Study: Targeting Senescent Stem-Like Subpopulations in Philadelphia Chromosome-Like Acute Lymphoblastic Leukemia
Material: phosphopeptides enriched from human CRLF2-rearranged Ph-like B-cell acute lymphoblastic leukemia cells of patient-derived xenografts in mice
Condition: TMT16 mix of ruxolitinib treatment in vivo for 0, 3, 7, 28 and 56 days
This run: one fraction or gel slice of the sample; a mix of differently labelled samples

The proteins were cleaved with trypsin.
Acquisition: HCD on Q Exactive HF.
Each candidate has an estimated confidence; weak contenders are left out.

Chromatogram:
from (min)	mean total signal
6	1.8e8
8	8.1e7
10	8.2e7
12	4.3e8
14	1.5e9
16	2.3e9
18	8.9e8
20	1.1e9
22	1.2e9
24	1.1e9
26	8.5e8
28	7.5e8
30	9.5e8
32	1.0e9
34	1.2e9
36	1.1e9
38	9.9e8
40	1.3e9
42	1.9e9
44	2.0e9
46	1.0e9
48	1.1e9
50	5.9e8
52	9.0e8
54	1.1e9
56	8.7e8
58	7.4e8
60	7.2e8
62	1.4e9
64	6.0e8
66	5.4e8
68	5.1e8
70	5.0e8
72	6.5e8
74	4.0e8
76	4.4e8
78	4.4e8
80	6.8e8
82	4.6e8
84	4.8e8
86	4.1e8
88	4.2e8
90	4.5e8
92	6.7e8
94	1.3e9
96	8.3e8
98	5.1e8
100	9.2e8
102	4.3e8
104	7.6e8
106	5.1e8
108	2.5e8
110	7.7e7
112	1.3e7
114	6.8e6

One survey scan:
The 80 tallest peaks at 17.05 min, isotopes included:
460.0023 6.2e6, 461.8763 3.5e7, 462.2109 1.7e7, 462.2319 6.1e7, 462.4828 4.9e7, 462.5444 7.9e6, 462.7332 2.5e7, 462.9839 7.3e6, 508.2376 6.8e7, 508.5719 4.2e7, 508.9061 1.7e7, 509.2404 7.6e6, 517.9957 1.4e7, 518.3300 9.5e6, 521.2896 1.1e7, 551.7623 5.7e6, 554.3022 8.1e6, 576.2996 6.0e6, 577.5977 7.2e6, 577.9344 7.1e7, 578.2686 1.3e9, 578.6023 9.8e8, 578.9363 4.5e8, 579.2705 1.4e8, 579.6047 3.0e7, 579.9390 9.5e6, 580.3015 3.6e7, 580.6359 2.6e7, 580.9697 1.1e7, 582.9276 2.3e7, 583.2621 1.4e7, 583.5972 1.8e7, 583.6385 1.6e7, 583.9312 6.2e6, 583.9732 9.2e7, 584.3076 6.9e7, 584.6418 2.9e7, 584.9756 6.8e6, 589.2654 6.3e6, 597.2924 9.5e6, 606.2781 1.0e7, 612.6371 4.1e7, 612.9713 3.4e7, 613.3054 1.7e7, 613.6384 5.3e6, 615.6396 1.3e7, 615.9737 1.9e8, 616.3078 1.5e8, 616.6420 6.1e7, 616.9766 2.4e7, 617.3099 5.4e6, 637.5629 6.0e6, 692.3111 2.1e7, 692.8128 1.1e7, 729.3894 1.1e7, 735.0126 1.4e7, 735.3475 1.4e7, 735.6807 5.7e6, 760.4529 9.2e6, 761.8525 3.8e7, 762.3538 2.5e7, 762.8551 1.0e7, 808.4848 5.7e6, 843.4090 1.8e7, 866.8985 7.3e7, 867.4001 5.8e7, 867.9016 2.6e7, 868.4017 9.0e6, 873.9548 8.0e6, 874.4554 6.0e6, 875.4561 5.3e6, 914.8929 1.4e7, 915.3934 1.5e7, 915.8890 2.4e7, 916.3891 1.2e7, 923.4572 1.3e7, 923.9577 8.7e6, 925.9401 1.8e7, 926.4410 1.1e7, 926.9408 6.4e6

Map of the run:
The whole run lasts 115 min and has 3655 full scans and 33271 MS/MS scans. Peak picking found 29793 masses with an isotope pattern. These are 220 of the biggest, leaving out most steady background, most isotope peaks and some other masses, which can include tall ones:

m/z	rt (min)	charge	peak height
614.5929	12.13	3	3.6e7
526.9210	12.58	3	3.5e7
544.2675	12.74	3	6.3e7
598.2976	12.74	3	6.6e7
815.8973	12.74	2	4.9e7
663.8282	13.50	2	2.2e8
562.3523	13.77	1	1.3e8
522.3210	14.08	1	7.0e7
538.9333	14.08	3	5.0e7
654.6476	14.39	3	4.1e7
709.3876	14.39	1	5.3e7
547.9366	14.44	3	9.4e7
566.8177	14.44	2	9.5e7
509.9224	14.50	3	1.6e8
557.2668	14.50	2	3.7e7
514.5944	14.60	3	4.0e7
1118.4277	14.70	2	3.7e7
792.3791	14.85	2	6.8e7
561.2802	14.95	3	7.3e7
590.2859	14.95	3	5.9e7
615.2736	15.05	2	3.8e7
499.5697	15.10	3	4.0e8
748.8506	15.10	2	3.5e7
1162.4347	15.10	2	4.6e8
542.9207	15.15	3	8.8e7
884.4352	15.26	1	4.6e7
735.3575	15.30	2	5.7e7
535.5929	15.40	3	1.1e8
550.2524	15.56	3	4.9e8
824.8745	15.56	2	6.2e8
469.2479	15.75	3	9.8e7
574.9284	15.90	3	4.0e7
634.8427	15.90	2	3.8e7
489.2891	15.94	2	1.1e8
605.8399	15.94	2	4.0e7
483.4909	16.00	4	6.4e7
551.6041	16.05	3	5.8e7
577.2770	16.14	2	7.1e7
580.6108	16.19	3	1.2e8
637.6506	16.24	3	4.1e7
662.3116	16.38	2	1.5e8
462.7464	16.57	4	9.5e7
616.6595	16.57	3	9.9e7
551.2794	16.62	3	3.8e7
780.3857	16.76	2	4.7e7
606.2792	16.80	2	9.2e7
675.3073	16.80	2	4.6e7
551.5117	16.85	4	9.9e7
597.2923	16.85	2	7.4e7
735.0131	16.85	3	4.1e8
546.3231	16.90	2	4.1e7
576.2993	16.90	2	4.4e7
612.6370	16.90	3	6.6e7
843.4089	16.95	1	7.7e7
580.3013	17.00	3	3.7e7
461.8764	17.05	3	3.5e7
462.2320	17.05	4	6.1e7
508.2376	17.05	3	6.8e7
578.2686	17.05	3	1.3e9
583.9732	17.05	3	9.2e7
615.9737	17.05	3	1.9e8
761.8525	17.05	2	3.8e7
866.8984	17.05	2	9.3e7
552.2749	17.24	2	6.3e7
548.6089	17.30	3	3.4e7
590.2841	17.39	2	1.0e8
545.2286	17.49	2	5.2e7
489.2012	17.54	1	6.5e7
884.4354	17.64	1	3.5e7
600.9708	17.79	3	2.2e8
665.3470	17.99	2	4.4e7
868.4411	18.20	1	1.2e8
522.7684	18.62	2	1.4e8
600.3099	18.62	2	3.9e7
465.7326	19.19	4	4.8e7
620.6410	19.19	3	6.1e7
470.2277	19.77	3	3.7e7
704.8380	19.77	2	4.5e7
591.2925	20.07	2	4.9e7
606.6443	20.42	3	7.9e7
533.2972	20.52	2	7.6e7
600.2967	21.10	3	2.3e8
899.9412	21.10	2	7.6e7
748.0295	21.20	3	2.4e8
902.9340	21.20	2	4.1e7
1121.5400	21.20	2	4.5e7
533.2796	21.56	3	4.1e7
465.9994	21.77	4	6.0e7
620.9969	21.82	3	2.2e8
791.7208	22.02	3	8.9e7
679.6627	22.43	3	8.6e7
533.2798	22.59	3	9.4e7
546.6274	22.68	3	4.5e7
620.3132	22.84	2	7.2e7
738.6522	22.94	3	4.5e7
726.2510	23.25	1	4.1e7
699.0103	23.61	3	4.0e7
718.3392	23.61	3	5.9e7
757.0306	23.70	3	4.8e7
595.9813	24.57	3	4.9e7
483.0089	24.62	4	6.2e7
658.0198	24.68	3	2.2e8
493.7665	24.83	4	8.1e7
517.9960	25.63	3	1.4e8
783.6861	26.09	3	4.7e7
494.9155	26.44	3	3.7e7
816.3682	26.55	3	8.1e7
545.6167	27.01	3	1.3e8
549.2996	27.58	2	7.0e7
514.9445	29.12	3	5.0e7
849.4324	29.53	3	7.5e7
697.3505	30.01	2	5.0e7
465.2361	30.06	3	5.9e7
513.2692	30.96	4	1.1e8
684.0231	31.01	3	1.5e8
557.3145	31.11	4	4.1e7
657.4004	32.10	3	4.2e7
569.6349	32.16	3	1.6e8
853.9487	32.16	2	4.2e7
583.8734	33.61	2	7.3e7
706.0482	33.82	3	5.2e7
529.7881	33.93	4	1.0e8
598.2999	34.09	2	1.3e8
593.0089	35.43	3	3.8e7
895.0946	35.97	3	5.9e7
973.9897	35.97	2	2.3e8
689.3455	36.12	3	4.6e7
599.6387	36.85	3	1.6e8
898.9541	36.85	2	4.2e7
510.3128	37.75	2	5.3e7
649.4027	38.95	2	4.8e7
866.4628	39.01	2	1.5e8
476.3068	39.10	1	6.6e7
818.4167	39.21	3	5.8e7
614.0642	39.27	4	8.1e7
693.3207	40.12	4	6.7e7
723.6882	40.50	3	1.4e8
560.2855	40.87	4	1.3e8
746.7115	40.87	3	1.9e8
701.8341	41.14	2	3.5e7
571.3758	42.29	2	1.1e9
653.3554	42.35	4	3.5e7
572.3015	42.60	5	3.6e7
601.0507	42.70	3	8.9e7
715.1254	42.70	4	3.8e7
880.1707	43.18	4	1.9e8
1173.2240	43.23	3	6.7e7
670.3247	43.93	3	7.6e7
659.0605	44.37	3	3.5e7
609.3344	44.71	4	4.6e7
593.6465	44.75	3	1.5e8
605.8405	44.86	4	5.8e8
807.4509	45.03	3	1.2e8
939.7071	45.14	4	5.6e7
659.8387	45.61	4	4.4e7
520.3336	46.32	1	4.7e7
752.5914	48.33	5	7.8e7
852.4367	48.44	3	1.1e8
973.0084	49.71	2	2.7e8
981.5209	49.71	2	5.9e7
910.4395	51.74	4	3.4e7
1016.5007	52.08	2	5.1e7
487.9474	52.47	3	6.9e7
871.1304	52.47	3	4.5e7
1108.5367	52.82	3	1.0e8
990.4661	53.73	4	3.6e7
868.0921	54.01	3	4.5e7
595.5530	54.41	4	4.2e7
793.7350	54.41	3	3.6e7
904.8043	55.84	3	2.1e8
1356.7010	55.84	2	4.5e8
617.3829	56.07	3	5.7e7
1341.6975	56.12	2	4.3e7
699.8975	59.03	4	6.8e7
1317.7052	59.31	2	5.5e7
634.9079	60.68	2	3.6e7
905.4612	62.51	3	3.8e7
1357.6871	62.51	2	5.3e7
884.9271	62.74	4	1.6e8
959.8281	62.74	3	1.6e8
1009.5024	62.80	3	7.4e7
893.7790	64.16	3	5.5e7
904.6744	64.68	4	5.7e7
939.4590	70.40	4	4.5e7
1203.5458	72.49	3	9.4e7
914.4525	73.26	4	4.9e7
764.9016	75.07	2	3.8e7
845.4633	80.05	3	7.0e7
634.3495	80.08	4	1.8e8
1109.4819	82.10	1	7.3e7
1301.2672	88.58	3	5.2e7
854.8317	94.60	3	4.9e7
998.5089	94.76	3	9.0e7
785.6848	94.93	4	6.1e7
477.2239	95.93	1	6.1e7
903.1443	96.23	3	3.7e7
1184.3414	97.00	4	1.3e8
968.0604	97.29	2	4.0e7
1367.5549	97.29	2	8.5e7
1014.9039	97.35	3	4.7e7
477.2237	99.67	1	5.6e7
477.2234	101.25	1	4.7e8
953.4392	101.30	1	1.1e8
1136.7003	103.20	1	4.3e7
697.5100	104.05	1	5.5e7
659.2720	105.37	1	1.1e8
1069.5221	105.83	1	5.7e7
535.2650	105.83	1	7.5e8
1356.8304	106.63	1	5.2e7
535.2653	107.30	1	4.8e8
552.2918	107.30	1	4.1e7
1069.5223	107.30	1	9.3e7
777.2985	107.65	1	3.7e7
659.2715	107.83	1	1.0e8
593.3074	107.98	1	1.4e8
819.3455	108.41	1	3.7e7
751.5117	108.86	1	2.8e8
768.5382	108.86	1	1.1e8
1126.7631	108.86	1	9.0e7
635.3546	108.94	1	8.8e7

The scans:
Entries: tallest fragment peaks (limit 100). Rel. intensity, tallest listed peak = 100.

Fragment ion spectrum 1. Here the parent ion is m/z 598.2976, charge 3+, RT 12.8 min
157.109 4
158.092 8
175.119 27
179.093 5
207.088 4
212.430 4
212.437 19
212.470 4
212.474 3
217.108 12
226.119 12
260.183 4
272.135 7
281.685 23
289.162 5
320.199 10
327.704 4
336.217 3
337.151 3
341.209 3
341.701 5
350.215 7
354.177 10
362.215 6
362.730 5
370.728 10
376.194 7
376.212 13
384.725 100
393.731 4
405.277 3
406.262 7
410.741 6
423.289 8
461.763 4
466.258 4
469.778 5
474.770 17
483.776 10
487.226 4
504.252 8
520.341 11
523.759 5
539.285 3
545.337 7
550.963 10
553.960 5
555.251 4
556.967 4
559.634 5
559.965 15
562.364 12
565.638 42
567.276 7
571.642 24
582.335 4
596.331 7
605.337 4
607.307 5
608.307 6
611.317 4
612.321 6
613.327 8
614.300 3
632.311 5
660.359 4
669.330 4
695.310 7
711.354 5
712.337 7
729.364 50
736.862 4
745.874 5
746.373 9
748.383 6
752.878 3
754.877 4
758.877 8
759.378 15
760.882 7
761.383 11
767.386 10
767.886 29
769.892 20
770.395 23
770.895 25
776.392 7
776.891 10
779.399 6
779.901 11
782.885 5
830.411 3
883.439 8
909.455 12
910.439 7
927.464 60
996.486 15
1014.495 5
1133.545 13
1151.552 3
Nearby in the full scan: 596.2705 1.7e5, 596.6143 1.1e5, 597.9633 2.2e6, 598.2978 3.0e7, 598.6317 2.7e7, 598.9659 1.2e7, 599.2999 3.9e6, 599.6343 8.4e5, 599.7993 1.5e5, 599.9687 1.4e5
Leading candidate: [+304.2071]-TRHS[+79.9663]PTPQQSNR
Confidence: secure
Alternatives: -
Fragment annotation: 157.109 y1-H2O, 158.092 y1-NH3, 175.119 y1, 226.119 int(PQ), 272.135 y2-NH3, 281.685 b2^2, 289.162 y2, 341.209 b3-H2O^2, 341.701 b3-NH3^2, 350.215 b3^2, 354.177 int(PQQ), 376.194 y3, 384.725 b4-H3PO4^2, 406.262 b1, 483.776 b6-H3PO4^2, 487.226 y4-NH3, 504.252 y4, 523.759 b6-H2O^2, 545.337 b2-NH3, 555.251 int(PQQSN), 562.364 b2, 565.638 p-H3PO4^3, 567.276 y10-H3PO4^2, 596.331 b8-H3PO4^2, 614.300 y5-H2O, 632.311 y5, 660.359 b9-H3PO4^2, 711.354 y6-H2O, 712.337 y6-NH3, 729.364 y6, 830.411 y7, 909.455 y8-H2O, 910.439 y8-NH3, 927.464 y8, 996.486 y9-H3PO4, 1133.545 y10-H3PO4

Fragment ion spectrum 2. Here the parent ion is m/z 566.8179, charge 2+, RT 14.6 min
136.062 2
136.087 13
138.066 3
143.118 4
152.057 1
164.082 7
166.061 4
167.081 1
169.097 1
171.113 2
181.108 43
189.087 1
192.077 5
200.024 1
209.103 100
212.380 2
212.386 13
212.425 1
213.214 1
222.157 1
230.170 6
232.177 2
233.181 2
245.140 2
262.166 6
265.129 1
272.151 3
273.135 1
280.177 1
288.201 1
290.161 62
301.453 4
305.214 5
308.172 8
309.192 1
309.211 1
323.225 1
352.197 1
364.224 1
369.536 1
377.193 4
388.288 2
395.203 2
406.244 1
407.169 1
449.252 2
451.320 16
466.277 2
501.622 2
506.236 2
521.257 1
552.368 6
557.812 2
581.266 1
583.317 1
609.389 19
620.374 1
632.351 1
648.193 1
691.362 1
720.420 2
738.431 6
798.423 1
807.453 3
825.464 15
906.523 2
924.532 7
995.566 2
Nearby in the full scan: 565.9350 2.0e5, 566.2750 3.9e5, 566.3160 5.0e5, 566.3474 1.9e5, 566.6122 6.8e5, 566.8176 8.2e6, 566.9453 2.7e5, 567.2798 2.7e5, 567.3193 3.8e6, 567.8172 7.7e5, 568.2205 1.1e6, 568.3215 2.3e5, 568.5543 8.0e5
Leading candidate: HAVSEGTK[+304.2071]
Confidence: secure
Alternatives: -
Fragment annotation: 143.118 int(AV-CO), 171.113 int(AV), 181.108 a2, 209.103 b2, 280.177 a3, 290.161 b3-H2O, 305.214 whole tag, 308.172 b3, 377.193 b4-H2O, 395.203 b4, 451.320 y1, 506.236 b5-H2O, 552.368 y2, 557.812 p-H2O^2, 581.266 b6, 609.389 y3, 720.420 y4-H2O, 738.431 y4, 807.453 y5-H2O, 825.464 y5, 906.523 y6-H2O, 924.532 y6, 995.566 y7

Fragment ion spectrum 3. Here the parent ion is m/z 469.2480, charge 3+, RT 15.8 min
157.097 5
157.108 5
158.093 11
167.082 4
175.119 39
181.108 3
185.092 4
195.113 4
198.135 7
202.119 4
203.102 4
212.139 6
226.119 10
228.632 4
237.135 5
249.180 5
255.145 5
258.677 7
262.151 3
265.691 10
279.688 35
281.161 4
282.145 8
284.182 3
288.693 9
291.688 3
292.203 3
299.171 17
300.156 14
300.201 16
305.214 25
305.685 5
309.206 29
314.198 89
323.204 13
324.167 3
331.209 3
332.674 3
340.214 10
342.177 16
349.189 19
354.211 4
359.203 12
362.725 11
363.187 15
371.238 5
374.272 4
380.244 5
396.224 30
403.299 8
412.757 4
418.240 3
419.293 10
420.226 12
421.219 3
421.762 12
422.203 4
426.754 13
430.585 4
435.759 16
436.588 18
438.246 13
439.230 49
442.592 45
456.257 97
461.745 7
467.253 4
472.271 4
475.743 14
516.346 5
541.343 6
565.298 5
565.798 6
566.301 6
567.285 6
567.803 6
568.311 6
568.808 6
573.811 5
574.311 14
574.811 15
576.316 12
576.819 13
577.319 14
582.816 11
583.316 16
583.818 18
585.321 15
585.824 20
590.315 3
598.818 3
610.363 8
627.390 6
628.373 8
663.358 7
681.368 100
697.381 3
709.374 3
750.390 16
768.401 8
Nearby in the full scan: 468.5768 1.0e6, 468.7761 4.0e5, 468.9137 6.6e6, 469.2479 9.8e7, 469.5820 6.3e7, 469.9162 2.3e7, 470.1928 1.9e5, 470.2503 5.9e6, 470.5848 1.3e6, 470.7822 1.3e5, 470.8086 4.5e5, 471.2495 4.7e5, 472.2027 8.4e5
Leading candidate: [+304.2071]-PRS[+79.9663]PQPPSR
Confidence: secure
Alternatives: -
Fragment annotation: 157.097 int(PS-CO), 157.108 y1-H2O, 158.093 y1-NH3, 167.082 int(PS-H2O), 175.119 y1, 185.092 int(PS), 195.113 int(PP), 226.119 int(PQ), 228.632 y4^2, 262.151 y2, 279.688 b2^2, 282.145 int(PPS), 305.214 whole tag, 314.198 b3-H3PO4^2, 332.674 y6-NH3^2, 342.177 y3-NH3, 359.203 y3, 362.725 b4-H3PO4^2, 363.187 b3^2, 374.272 a1, 420.226 int(PQPP), 426.754 b5-H3PO4^2, 436.588 p-H3PO4^3, 438.246 y4-H2O, 439.230 y4-NH3, 456.257 y4, 475.743 b5^2, 541.343 b2-NH3, 566.301 y5-H2O, 567.285 y5-NH3, 627.390 b3-H3PO4, 663.358 y6-H2O, 681.368 y6, 750.390 y7-H3PO4

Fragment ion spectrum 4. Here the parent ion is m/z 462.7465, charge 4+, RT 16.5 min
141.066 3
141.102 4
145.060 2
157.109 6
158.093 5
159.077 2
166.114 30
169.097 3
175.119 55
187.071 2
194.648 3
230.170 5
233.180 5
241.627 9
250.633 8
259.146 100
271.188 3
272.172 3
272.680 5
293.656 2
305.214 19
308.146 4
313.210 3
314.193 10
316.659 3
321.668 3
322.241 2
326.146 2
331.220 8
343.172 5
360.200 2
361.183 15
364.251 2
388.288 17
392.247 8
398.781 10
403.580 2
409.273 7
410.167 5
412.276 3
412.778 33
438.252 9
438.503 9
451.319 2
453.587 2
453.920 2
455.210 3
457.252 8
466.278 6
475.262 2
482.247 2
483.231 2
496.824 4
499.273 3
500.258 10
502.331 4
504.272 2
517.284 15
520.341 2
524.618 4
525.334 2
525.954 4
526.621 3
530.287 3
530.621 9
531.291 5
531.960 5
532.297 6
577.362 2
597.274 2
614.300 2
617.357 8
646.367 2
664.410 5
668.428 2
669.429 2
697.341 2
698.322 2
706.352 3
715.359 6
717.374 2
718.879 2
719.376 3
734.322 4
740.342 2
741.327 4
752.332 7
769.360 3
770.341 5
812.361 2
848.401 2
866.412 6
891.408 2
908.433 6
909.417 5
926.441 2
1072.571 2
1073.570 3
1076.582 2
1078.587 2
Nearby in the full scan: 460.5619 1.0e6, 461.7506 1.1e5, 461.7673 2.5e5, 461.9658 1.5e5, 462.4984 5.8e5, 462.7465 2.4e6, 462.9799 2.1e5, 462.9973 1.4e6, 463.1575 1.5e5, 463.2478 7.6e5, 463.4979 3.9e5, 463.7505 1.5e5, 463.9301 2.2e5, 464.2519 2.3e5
Leading candidate: [+304.2071]-SK[+304.2071]PAGS[+79.9663]DGERR
Confidence: secure
Alternatives: -
Fragment annotation: 141.102 int(PA-CO), 157.109 y1-H2O, 158.093 y1-NH3, 159.077 int(GE-CO), 166.114 y2^2, 169.097 int(PA), 175.119 y1, 187.071 int(GE), 250.633 y4-NH3^2, 259.146 y4^2, 305.214 whole tag, 308.146 y5-NH3^2, 313.210 y2-H2O, 314.193 y2-NH3, 316.659 y5^2, 331.220 y2, 343.172 int(GER), 364.251 a1, 392.247 b1, 412.778 b2^2, 438.252 p-H3PO4^4, 438.503 p-H3PO4^4 13C, 496.824 b4^2, 499.273 y4-H2O, 500.258 y4-NH3, 517.284 y4, 525.334 b5^2, 614.300 y5-H2O, 617.357 b7-H3PO4^2, 926.441 y9-H3PO4

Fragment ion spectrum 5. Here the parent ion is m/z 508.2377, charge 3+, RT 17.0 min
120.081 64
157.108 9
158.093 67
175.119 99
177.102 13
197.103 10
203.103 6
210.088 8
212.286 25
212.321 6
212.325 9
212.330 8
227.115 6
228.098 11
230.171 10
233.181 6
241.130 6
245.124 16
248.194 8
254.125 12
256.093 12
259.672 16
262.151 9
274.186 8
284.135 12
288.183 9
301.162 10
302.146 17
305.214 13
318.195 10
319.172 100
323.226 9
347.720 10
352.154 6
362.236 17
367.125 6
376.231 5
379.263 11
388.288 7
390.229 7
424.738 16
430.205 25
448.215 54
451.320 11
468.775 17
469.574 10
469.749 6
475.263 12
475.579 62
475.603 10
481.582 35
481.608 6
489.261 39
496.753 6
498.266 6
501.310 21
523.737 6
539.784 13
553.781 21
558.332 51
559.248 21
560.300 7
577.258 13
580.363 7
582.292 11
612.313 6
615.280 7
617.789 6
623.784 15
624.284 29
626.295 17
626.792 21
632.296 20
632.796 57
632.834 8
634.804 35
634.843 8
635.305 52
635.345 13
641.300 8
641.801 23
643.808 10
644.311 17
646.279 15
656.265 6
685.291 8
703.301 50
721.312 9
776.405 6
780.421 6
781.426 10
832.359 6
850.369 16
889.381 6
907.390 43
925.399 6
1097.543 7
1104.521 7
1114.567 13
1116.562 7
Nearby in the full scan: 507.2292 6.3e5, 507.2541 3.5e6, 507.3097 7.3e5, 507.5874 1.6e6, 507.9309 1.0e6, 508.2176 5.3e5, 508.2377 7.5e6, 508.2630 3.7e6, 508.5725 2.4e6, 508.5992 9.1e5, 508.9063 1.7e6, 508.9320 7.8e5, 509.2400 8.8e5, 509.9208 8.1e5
Leading candidate: [+304.2071]-GRGFGS[+79.9663]EEGSR
Confidence: secure
Alternatives: -
Fragment annotation: 120.081 immonium F, 157.108 y1-H2O, 158.093 y1-NH3, 175.119 y1, 245.124 y2-NH3, 259.672 b2^2, 262.151 y2, 288.183 b3^2, 301.162 y3-H2O, 302.146 y3-NH3, 305.214 whole tag, 319.172 y3, 352.154 y7-H3PO4^2, 362.236 b1, 390.229 b5^2, 424.738 b6-H3PO4^2, 430.205 y4-H2O, 448.215 y4, 475.579 p-H3PO4^3, 489.261 b7-H3PO4^2, 501.310 b2-NH3, 553.781 b8-H3PO4^2, 558.332 b3-NH3, 559.248 y5-H2O, 577.258 y5, 582.292 b9-H3PO4^2, 646.279 y6-H3PO4, 703.301 y7-H3PO4, 850.369 y8-H3PO4, 907.390 y9-H3PO4

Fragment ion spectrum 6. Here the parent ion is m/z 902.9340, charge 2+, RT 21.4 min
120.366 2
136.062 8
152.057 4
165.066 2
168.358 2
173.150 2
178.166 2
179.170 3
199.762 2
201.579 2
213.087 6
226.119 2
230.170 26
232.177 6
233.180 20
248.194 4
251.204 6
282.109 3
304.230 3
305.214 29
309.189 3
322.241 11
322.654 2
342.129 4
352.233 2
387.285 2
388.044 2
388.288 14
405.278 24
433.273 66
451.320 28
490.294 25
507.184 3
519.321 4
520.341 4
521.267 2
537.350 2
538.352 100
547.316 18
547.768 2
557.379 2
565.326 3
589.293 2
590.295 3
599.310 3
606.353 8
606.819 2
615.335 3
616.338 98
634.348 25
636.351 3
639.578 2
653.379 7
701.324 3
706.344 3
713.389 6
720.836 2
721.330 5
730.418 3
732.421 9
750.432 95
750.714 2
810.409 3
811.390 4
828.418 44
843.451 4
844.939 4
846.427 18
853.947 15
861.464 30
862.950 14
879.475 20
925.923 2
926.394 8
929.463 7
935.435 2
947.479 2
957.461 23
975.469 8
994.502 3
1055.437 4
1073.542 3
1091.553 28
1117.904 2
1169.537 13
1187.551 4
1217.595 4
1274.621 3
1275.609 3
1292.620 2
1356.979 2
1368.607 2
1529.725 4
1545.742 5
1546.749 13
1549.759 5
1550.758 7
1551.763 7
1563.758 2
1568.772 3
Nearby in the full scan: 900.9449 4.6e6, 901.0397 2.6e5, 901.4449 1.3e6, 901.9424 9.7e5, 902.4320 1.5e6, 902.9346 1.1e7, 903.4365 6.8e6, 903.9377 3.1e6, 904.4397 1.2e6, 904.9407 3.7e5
Leading candidate: [+304.2071]-QGGS[+79.9663]PDEPDSK[+304.2071]
Confidence: secure
Alternatives: -
Fragment annotation: 213.087 int(PD), 305.214 whole tag, 342.129 int(PDE), 405.278 a1, 433.273 b1, 451.320 y1, 490.294 b2, 519.321 a3, 520.341 y2-H2O, 538.352 y2, 547.316 b3, 616.338 b4-H3PO4, 636.351 y3-NH3, 653.379 y3, 713.389 b5-H3PO4, 732.421 y4-H2O, 750.432 y4, 828.418 b6-H3PO4, 853.947 p-H3PO4^2, 861.464 y5-H2O, 879.475 y5, 926.394 b6, 957.461 b7-H3PO4, 994.502 y6, 1055.437 b7, 1073.542 y7-H2O, 1091.553 y7, 1169.537 b9-H3PO4, 1217.595 y9-H3PO4, 1274.621 y10-H3PO4

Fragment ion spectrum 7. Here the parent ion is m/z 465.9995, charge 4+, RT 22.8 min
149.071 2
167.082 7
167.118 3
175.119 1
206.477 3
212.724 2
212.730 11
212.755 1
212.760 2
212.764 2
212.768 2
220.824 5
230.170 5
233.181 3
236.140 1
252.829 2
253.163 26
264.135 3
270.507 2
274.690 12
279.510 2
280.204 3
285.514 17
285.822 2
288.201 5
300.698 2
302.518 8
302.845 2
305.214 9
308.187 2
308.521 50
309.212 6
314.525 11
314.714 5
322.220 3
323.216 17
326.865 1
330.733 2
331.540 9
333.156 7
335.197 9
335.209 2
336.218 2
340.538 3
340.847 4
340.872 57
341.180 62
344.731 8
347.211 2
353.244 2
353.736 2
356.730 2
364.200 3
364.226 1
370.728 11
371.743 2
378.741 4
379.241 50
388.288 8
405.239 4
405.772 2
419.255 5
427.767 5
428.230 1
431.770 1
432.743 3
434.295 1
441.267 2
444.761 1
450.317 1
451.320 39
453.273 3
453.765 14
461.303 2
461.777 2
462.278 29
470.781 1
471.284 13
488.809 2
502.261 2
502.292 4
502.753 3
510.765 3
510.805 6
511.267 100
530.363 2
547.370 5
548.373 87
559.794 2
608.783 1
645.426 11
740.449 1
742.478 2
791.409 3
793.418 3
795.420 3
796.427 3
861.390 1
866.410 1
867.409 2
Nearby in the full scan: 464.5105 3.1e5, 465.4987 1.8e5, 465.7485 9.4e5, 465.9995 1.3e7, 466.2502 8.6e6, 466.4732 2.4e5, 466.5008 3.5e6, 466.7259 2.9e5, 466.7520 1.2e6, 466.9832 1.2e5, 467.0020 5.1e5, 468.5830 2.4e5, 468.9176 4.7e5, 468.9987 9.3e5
Leading candidate: [+304.2071]-RRAS[+79.9663]PS[+79.9663]PPPK[+304.2071]
Confidence: secure
Alternatives: -
Fragment annotation: 206.477 b2^3, 274.690 y2^2, 285.822 b4^3, 300.698 b2-NH3^2, 305.214 whole tag, 309.212 b2^2, 323.216 y3^2, 336.218 b3-NH3^2, 344.731 b3^2, 371.743 y4^2, 379.241 b4-H3PO4^2, 427.767 b5-H3PO4^2, 428.230 b4^2, 434.295 y1-NH3, 451.320 y1, 511.267 b6-H3PO4^2, 530.363 y2-H2O, 548.373 y2, 559.794 b7-H3PO4^2, 608.783 b7^2, 645.426 y3, 742.478 y4

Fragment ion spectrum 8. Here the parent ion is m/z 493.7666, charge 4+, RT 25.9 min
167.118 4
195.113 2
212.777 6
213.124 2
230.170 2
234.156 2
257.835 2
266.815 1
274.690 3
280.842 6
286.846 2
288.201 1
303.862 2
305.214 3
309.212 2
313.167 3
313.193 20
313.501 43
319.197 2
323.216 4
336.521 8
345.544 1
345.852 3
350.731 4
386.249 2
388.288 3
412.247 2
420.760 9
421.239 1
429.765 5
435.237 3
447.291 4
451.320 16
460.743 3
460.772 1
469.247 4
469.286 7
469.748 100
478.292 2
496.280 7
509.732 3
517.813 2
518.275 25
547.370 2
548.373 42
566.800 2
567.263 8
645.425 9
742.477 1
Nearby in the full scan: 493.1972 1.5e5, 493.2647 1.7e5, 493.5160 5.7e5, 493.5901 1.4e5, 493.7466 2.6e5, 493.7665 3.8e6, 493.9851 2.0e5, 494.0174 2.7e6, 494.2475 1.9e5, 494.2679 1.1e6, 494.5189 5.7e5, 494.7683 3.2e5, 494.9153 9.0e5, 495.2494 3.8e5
Leading candidate: [+304.2071]-RRT[+79.9663]AS[+79.9663]PPPPPK[+304.2071]
Confidence: secure
Alternatives: -
Fragment annotation: 167.118 int(PP-CO), 195.113 int(PP), 266.815 b3^3, 274.690 y2^2, 305.214 whole tag, 309.212 b2^2, 323.216 y3^2, 350.731 b3-H3PO4^2, 386.249 b4-H3PO4^2, 435.237 b4^2, 451.320 y1, 469.748 b5-H3PO4^2, 509.732 b5-H2O^2, 518.275 b6-H3PO4^2, 548.373 y2, 566.800 b7-H3PO4^2, 567.263 b6^2, 645.425 y3, 742.477 y4

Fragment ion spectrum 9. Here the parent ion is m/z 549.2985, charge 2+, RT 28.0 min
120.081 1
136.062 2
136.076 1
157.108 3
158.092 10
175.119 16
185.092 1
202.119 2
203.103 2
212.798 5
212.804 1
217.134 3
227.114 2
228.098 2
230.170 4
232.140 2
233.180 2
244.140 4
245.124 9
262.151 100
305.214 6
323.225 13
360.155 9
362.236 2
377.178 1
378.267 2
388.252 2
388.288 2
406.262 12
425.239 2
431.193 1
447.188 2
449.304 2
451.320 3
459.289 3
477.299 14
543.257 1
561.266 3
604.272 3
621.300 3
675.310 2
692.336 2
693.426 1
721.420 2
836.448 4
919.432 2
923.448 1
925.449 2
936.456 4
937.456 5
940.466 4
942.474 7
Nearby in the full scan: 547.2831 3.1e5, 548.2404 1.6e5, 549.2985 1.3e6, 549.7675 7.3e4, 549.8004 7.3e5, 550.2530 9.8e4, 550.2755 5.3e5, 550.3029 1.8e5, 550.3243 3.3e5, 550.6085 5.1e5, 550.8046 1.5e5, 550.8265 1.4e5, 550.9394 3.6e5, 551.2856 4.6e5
Leading candidate: [+304.2071]-TAPFDSR
Confidence: secure
Alternatives: -
Fragment annotation: 120.081 immonium F, 157.108 y1-H2O, 158.092 y1-NH3, 175.119 y1, 244.140 y2-H2O, 245.124 y2-NH3, 262.151 y2, 305.214 whole tag, 360.155 y3-NH3, 377.178 y3, 378.267 a1, 406.262 b1, 431.193 int(APFD), 447.188 int(PFDS), 449.304 a2, 459.289 b2-H2O, 477.299 b2, 604.272 y5-NH3, 621.300 y5, 675.310 y6-NH3, 692.336 y6, 693.426 a4, 721.420 b4, 836.448 b5

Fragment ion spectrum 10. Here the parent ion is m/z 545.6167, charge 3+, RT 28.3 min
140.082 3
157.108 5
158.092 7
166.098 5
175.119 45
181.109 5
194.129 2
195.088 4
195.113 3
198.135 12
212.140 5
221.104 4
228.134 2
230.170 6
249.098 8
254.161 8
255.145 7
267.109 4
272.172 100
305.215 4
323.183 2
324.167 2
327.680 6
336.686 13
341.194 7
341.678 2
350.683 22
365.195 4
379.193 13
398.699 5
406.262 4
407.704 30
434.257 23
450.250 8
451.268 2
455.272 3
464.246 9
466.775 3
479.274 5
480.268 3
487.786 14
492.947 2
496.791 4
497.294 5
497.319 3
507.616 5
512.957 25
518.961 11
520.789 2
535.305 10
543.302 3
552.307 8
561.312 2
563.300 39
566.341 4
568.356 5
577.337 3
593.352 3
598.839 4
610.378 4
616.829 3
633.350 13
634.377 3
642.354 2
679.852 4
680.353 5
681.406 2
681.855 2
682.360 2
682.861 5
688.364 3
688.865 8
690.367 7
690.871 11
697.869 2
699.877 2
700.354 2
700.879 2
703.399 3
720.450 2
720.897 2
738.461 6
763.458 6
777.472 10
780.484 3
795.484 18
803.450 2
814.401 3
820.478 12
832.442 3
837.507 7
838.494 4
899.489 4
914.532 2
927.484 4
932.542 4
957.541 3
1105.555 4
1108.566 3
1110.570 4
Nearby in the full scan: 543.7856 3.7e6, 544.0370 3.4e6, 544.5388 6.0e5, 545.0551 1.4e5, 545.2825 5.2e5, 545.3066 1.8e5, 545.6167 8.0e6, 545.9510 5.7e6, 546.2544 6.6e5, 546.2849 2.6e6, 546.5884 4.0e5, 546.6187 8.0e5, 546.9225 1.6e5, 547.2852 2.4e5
Leading candidate: [+304.2071]-EEHGGLIRS[+79.9663]PR
Confidence: secure
Alternatives: -
Fragment annotation: 157.108 y1-H2O, 158.092 y1-NH3, 175.119 y1, 195.088 int(HG), 228.134 int(GGL), 249.098 int(EH-H2O), 254.161 y2-H2O, 255.145 y2-NH3, 267.109 int(EH), 272.172 y2, 305.215 whole tag, 341.194 y3-H3PO4, 341.678 b3-H2O^2, 350.683 b3^2, 365.195 int(HGGL), 379.193 b4^2, 398.699 b5-H2O^2, 406.262 a1, 407.704 b5^2, 434.257 b1, 464.246 b6^2, 487.786 y9-H3PO4^2, 497.294 y4-H3PO4, 512.957 p-H3PO4^3, 520.789 b7^2, 535.305 a2, 552.307 y10-H3PO4^2, 563.300 b2, 598.839 b8^2, 610.378 y5-H3PO4, 633.350 b9-H3PO4^2, 700.354 b3, 780.484 y7-H3PO4, 814.401 b5, 837.507 y8-H3PO4, 899.489 a6, 927.484 b6

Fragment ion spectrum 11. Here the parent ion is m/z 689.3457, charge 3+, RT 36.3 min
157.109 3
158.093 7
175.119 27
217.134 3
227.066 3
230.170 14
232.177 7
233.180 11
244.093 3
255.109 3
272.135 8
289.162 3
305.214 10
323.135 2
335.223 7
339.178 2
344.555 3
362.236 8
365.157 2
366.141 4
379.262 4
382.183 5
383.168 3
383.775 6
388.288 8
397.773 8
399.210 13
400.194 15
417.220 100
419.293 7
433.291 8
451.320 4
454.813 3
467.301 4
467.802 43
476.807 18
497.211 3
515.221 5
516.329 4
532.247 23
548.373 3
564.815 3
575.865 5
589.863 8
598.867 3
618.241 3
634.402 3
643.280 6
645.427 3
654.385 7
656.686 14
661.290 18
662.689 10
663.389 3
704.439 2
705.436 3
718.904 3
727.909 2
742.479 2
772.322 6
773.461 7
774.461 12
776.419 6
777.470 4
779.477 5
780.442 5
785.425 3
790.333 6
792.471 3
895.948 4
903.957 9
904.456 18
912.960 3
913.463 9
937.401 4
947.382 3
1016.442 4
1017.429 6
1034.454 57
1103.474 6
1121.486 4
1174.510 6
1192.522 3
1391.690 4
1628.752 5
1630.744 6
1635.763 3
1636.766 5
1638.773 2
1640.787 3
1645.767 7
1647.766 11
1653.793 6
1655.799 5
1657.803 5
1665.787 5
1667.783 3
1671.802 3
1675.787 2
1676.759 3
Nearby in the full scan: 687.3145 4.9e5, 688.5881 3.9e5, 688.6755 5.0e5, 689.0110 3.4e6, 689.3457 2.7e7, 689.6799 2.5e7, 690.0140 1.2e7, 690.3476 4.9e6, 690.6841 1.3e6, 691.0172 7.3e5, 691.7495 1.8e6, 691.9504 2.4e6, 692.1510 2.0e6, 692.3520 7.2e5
Leading candidate: [+304.2071]-GK[+304.2071]AS[+79.9663]PFEEDQNR
Confidence: secure
Alternatives: -
Fragment annotation: 157.109 y1-H2O, 158.093 y1-NH3, 175.119 y1, 244.093 int(DQ), 272.135 y2-NH3, 289.162 y2, 305.214 whole tag, 362.236 b1, 397.773 b2^2, 399.210 y3-H2O, 400.194 y3-NH3, 417.220 y3, 433.291 b3^2, 467.802 b4-H3PO4^2, 515.221 y4-NH3, 516.329 b5-H3PO4^2, 532.247 y4, 589.863 b6-H3PO4^2, 618.241 int(PFEED), 643.280 y5-H2O, 654.385 b7-H3PO4^2, 656.686 p-H3PO4^3, 661.290 y5, 718.904 b8-H3PO4^2, 772.322 y6-H2O, 776.419 b9-H3PO4^2, 790.333 y6, 937.401 y7, 1016.442 y8-H2O, 1017.429 y8-NH3, 1034.454 y8, 1103.474 y9-H3PO4, 1174.510 y10-H3PO4

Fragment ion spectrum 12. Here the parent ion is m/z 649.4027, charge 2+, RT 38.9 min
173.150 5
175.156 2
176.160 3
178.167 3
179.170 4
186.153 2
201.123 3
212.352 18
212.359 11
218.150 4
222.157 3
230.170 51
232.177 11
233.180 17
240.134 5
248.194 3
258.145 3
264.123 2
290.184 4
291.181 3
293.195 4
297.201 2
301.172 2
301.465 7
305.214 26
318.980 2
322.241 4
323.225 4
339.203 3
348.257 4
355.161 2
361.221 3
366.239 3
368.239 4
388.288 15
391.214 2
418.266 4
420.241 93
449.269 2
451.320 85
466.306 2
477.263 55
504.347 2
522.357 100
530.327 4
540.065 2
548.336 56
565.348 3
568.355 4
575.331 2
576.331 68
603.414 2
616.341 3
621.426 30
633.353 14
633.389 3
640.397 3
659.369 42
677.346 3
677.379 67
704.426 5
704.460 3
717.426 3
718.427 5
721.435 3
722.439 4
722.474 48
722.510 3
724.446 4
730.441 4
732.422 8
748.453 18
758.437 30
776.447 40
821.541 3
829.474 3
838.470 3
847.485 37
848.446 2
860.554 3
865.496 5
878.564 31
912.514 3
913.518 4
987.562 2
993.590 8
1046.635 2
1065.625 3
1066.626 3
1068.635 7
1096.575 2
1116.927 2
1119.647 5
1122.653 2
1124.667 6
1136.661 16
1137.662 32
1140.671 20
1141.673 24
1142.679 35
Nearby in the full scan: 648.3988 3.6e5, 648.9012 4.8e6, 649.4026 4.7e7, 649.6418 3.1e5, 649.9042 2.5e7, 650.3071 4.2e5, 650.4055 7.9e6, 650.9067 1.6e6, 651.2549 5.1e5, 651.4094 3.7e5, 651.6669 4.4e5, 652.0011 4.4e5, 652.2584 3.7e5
Leading candidate: [+304.2071]-DGVTVAK[+304.2071]
Confidence: secure
Alternatives: -
Fragment annotation: 201.123 int(VT), 240.134 int(GVT-H2O), 258.145 int(GVT), 305.214 whole tag, 420.241 b1, 449.269 a2, 451.320 y1, 477.263 b2, 504.347 y2-H2O, 522.357 y2, 548.336 a3, 576.331 b3, 603.414 y3-H2O, 621.426 y3, 640.397 p-H2O^2, 659.369 b4-H2O, 677.379 b4, 704.460 y4-H2O, 722.474 y4, 748.453 a5, 758.437 b5-H2O, 776.447 b5, 821.541 y5, 829.474 b6-H2O, 847.485 b6, 860.554 y6-H2O, 878.564 y6

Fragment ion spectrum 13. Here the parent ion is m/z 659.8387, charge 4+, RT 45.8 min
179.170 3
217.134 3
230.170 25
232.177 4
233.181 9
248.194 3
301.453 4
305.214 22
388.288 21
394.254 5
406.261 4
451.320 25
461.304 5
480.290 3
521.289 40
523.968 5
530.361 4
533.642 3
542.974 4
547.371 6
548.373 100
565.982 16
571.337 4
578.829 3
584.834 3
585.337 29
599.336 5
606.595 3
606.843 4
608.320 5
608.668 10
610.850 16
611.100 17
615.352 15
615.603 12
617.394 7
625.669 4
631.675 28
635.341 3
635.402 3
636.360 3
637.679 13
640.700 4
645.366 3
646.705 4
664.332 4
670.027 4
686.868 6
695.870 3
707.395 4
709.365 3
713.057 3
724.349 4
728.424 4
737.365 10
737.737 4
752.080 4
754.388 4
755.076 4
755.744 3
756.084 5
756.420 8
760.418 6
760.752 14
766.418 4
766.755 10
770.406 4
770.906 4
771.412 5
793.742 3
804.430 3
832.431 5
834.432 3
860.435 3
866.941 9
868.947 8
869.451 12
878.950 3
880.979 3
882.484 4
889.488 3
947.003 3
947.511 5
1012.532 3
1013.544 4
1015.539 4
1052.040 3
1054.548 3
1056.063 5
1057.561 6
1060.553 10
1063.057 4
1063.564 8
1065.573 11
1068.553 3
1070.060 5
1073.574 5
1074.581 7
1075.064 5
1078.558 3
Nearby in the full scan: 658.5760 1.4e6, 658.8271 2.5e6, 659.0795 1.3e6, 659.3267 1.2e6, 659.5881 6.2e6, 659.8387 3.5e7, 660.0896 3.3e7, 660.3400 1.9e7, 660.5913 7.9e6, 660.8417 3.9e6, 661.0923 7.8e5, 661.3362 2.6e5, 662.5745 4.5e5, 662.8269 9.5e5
Leading candidate: [+304.2071]-TDSEK[+304.2071]PFRGS[+79.9663]QS[+79.9663]PK[+304.2071]
Confidence: secure
Alternatives: -
Fragment annotation: 305.214 whole tag, 406.261 b1, 451.320 y1, 521.289 b2, 523.968 b8^3, 530.361 y2-H2O, 542.974 b9^3, 548.373 y2, 585.337 b5^2, 608.320 b3, 617.394 y3-H3PO4, 635.341 p-H3PO4^4, 707.395 b7^2, 709.365 a4, 737.365 b4

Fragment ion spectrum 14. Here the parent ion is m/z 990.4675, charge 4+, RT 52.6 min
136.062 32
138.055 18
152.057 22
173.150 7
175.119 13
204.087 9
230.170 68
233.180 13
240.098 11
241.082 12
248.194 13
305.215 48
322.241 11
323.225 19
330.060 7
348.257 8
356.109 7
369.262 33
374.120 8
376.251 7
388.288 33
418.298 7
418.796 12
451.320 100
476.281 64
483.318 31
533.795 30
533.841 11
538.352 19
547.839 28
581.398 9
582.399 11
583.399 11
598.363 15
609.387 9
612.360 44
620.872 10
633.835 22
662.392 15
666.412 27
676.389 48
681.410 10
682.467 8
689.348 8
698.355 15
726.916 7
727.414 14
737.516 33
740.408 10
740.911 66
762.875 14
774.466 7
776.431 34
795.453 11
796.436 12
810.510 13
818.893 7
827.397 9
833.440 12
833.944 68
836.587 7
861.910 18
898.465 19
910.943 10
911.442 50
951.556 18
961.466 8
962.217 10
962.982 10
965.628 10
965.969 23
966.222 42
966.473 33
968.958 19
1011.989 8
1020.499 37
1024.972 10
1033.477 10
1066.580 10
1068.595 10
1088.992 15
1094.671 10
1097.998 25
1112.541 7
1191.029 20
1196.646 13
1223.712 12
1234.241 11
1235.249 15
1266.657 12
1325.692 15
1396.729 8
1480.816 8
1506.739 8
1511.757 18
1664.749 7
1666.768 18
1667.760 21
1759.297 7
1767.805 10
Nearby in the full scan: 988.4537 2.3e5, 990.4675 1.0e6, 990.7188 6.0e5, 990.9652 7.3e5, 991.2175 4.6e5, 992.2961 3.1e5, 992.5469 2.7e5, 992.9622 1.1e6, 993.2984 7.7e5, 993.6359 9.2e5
Leading candidate: [+304.2071]-K[+304.2071]VEEEQEADEEDVS[+79.9663]EEEAEDREGASK[+304.2071]
Confidence: secure
Alternatives: -
Fragment annotation: 305.215 whole tag, 356.109 int(DEE-H2O), 369.262 b1^2, 374.120 int(DEE), 418.796 b2^2, 451.320 y1, 476.281 y6^2, 483.318 b3^2, 533.795 y7^2, 538.352 y2, 547.839 b4^2, 609.387 y3, 612.360 b5^2, 633.835 y9^2, 666.412 y4, 676.389 b6^2, 689.348 y10-H2O^2, 698.355 y10^2, 737.516 b1, 740.911 b7^2, 762.875 y11^2, 776.431 b8^2, 795.453 y5, 818.893 y12-NH3^2, 827.397 y12^2, 833.944 b9^2, 836.587 b2, 861.910 y13-H3PO4^2, 898.465 b10^2, 911.442 y14-H3PO4^2, 951.556 y6, 962.982 b11^2, 965.628 b3, 965.969 p-H3PO4^4, 966.222 p-H3PO4^4 13C, 966.473 p-H3PO4^4 13C2, 968.958 y15-H3PO4^2, 1011.989 b12-NH3^2, 1020.499 b12^2, 1033.477 y16-H3PO4^2, 1066.580 y7, 1094.671 b4, 1097.998 y17-H3PO4^2, 1191.029 y19-H3PO4^2, 1223.712 b5, 1266.657 y9, 1480.816 b7, 1506.739 y11-H2O

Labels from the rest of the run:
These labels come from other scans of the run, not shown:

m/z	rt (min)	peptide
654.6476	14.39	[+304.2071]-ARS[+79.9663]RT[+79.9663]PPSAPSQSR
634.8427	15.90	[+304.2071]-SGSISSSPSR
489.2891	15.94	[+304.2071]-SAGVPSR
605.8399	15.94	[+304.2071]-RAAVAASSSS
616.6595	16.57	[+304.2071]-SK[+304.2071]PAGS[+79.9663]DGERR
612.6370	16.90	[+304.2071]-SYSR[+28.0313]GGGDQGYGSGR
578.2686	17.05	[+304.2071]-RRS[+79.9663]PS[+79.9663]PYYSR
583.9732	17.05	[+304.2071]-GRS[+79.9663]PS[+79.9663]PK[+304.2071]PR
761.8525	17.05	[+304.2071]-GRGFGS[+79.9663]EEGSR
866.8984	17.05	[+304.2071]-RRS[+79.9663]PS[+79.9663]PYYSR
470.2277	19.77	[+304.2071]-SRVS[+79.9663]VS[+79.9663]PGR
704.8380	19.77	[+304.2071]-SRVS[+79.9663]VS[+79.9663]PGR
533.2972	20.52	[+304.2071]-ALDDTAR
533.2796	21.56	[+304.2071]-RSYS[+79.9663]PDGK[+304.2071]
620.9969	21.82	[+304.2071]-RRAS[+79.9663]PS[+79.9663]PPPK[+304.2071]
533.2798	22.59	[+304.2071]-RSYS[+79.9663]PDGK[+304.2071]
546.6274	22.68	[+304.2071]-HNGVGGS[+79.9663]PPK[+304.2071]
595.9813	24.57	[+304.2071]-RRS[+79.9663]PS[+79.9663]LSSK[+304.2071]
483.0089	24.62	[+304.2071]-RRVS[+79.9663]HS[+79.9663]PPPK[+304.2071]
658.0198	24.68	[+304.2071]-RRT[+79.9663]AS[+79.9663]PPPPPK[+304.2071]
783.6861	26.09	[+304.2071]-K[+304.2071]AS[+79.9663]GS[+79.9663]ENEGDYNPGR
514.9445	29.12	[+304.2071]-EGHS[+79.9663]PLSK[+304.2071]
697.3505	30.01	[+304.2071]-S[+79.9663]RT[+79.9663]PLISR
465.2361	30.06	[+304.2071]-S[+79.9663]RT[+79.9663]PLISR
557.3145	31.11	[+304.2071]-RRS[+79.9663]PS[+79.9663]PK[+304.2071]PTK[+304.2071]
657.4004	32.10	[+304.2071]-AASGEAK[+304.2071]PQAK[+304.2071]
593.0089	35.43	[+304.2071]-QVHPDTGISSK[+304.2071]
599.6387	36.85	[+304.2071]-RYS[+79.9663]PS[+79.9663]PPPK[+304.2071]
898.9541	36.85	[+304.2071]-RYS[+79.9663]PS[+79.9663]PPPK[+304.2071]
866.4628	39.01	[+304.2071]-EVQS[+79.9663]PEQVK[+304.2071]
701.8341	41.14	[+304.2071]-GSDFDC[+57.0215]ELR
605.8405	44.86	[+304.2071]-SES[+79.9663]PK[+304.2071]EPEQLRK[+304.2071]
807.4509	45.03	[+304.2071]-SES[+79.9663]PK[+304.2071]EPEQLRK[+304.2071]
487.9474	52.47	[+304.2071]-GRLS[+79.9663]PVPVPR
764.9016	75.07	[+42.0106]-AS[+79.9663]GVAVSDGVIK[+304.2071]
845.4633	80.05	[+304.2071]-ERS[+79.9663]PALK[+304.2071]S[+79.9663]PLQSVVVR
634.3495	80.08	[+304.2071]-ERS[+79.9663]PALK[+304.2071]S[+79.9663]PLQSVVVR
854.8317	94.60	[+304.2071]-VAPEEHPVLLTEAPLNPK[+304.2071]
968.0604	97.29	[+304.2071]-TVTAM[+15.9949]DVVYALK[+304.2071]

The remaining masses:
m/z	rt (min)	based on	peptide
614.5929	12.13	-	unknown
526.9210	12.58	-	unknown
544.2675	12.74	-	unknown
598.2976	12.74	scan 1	[+304.2071]-TRHS[+79.9663]PTPQQSNR
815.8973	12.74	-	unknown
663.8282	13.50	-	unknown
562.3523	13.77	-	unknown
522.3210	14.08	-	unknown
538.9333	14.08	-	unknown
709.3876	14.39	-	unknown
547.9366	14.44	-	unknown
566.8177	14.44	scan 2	HAVSEGTK[+304.2071]
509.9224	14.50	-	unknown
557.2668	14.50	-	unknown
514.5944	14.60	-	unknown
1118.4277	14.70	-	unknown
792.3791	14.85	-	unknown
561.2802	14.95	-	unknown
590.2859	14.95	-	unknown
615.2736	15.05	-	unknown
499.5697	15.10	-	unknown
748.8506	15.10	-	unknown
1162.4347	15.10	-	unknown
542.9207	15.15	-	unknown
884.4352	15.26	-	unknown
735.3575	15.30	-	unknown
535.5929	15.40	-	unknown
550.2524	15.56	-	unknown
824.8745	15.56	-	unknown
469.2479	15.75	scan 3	[+304.2071]-PRS[+79.9663]PQPPSR
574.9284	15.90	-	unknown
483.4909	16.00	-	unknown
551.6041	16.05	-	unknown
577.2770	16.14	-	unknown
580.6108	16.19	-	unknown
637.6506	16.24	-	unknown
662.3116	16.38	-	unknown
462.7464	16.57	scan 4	[+304.2071]-SK[+304.2071]PAGS[+79.9663]DGERR
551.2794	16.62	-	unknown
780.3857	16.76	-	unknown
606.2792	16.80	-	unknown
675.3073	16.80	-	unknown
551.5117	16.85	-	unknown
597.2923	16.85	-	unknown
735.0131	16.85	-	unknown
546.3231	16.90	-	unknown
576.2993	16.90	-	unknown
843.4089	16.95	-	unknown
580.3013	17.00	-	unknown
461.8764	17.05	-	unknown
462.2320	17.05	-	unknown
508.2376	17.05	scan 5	[+304.2071]-GRGFGS[+79.9663]EEGSR
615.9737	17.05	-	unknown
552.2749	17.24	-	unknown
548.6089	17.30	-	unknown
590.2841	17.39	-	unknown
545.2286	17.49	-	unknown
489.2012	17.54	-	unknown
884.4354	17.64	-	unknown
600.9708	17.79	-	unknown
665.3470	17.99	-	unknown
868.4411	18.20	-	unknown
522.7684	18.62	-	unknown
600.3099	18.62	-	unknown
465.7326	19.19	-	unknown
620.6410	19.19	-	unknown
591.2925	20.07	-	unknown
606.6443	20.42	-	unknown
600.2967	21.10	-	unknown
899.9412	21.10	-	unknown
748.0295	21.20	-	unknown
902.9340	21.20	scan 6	[+304.2071]-QGGS[+79.9663]PDEPDSK[+304.2071]
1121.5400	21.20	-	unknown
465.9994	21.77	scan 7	[+304.2071]-RRAS[+79.9663]PS[+79.9663]PPPK[+304.2071]
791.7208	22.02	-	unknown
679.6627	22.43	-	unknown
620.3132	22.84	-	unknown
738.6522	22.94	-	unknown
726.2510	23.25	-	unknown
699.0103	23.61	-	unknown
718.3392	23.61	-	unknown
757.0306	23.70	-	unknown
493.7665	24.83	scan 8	[+304.2071]-RRT[+79.9663]AS[+79.9663]PPPPPK[+304.2071]
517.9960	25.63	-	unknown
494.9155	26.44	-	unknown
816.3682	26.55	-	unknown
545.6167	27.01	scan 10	[+304.2071]-EEHGGLIRS[+79.9663]PR
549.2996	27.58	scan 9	[+304.2071]-TAPFDSR
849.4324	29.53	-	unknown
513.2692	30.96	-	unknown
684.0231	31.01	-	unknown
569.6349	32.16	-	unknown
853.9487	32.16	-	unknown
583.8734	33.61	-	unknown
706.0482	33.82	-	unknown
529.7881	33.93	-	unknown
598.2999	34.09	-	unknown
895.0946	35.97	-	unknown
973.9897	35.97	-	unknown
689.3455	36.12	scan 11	[+304.2071]-GK[+304.2071]AS[+79.9663]PFEEDQNR
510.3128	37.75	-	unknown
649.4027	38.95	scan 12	[+304.2071]-DGVTVAK[+304.2071]
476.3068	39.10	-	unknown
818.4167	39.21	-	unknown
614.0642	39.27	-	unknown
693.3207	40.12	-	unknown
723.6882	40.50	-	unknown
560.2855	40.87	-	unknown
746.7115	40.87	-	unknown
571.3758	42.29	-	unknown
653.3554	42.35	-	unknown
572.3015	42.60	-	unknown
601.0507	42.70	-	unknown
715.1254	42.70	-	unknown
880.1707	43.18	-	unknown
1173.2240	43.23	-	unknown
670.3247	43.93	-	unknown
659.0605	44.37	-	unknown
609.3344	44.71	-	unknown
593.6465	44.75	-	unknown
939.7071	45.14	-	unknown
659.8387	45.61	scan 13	[+304.2071]-TDSEK[+304.2071]PFRGS[+79.9663]QS[+79.9663]PK[+304.2071]
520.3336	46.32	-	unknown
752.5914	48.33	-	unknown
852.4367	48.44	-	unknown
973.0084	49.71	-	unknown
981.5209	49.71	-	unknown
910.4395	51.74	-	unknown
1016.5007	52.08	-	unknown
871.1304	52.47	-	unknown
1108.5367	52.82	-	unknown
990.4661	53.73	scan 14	[+304.2071]-K[+304.2071]VEEEQEADEEDVS[+79.9663]EEEAEDREGASK[+304.2071]
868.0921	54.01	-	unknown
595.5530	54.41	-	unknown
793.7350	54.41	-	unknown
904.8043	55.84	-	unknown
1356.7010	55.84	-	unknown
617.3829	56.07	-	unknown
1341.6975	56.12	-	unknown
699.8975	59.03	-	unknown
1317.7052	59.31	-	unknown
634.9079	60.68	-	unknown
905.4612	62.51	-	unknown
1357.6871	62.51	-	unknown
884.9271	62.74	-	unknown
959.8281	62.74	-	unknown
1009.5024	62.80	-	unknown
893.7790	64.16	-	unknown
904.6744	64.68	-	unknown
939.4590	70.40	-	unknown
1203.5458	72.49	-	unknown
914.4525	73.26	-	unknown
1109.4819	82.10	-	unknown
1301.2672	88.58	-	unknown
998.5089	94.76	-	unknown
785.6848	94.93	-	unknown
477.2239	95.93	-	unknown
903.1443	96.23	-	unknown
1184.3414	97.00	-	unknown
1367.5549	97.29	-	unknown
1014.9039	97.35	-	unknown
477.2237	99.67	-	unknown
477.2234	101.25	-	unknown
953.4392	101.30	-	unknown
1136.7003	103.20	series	probably an ethoxylated polymer, one of a series 44.026 Da apart in neutral mass
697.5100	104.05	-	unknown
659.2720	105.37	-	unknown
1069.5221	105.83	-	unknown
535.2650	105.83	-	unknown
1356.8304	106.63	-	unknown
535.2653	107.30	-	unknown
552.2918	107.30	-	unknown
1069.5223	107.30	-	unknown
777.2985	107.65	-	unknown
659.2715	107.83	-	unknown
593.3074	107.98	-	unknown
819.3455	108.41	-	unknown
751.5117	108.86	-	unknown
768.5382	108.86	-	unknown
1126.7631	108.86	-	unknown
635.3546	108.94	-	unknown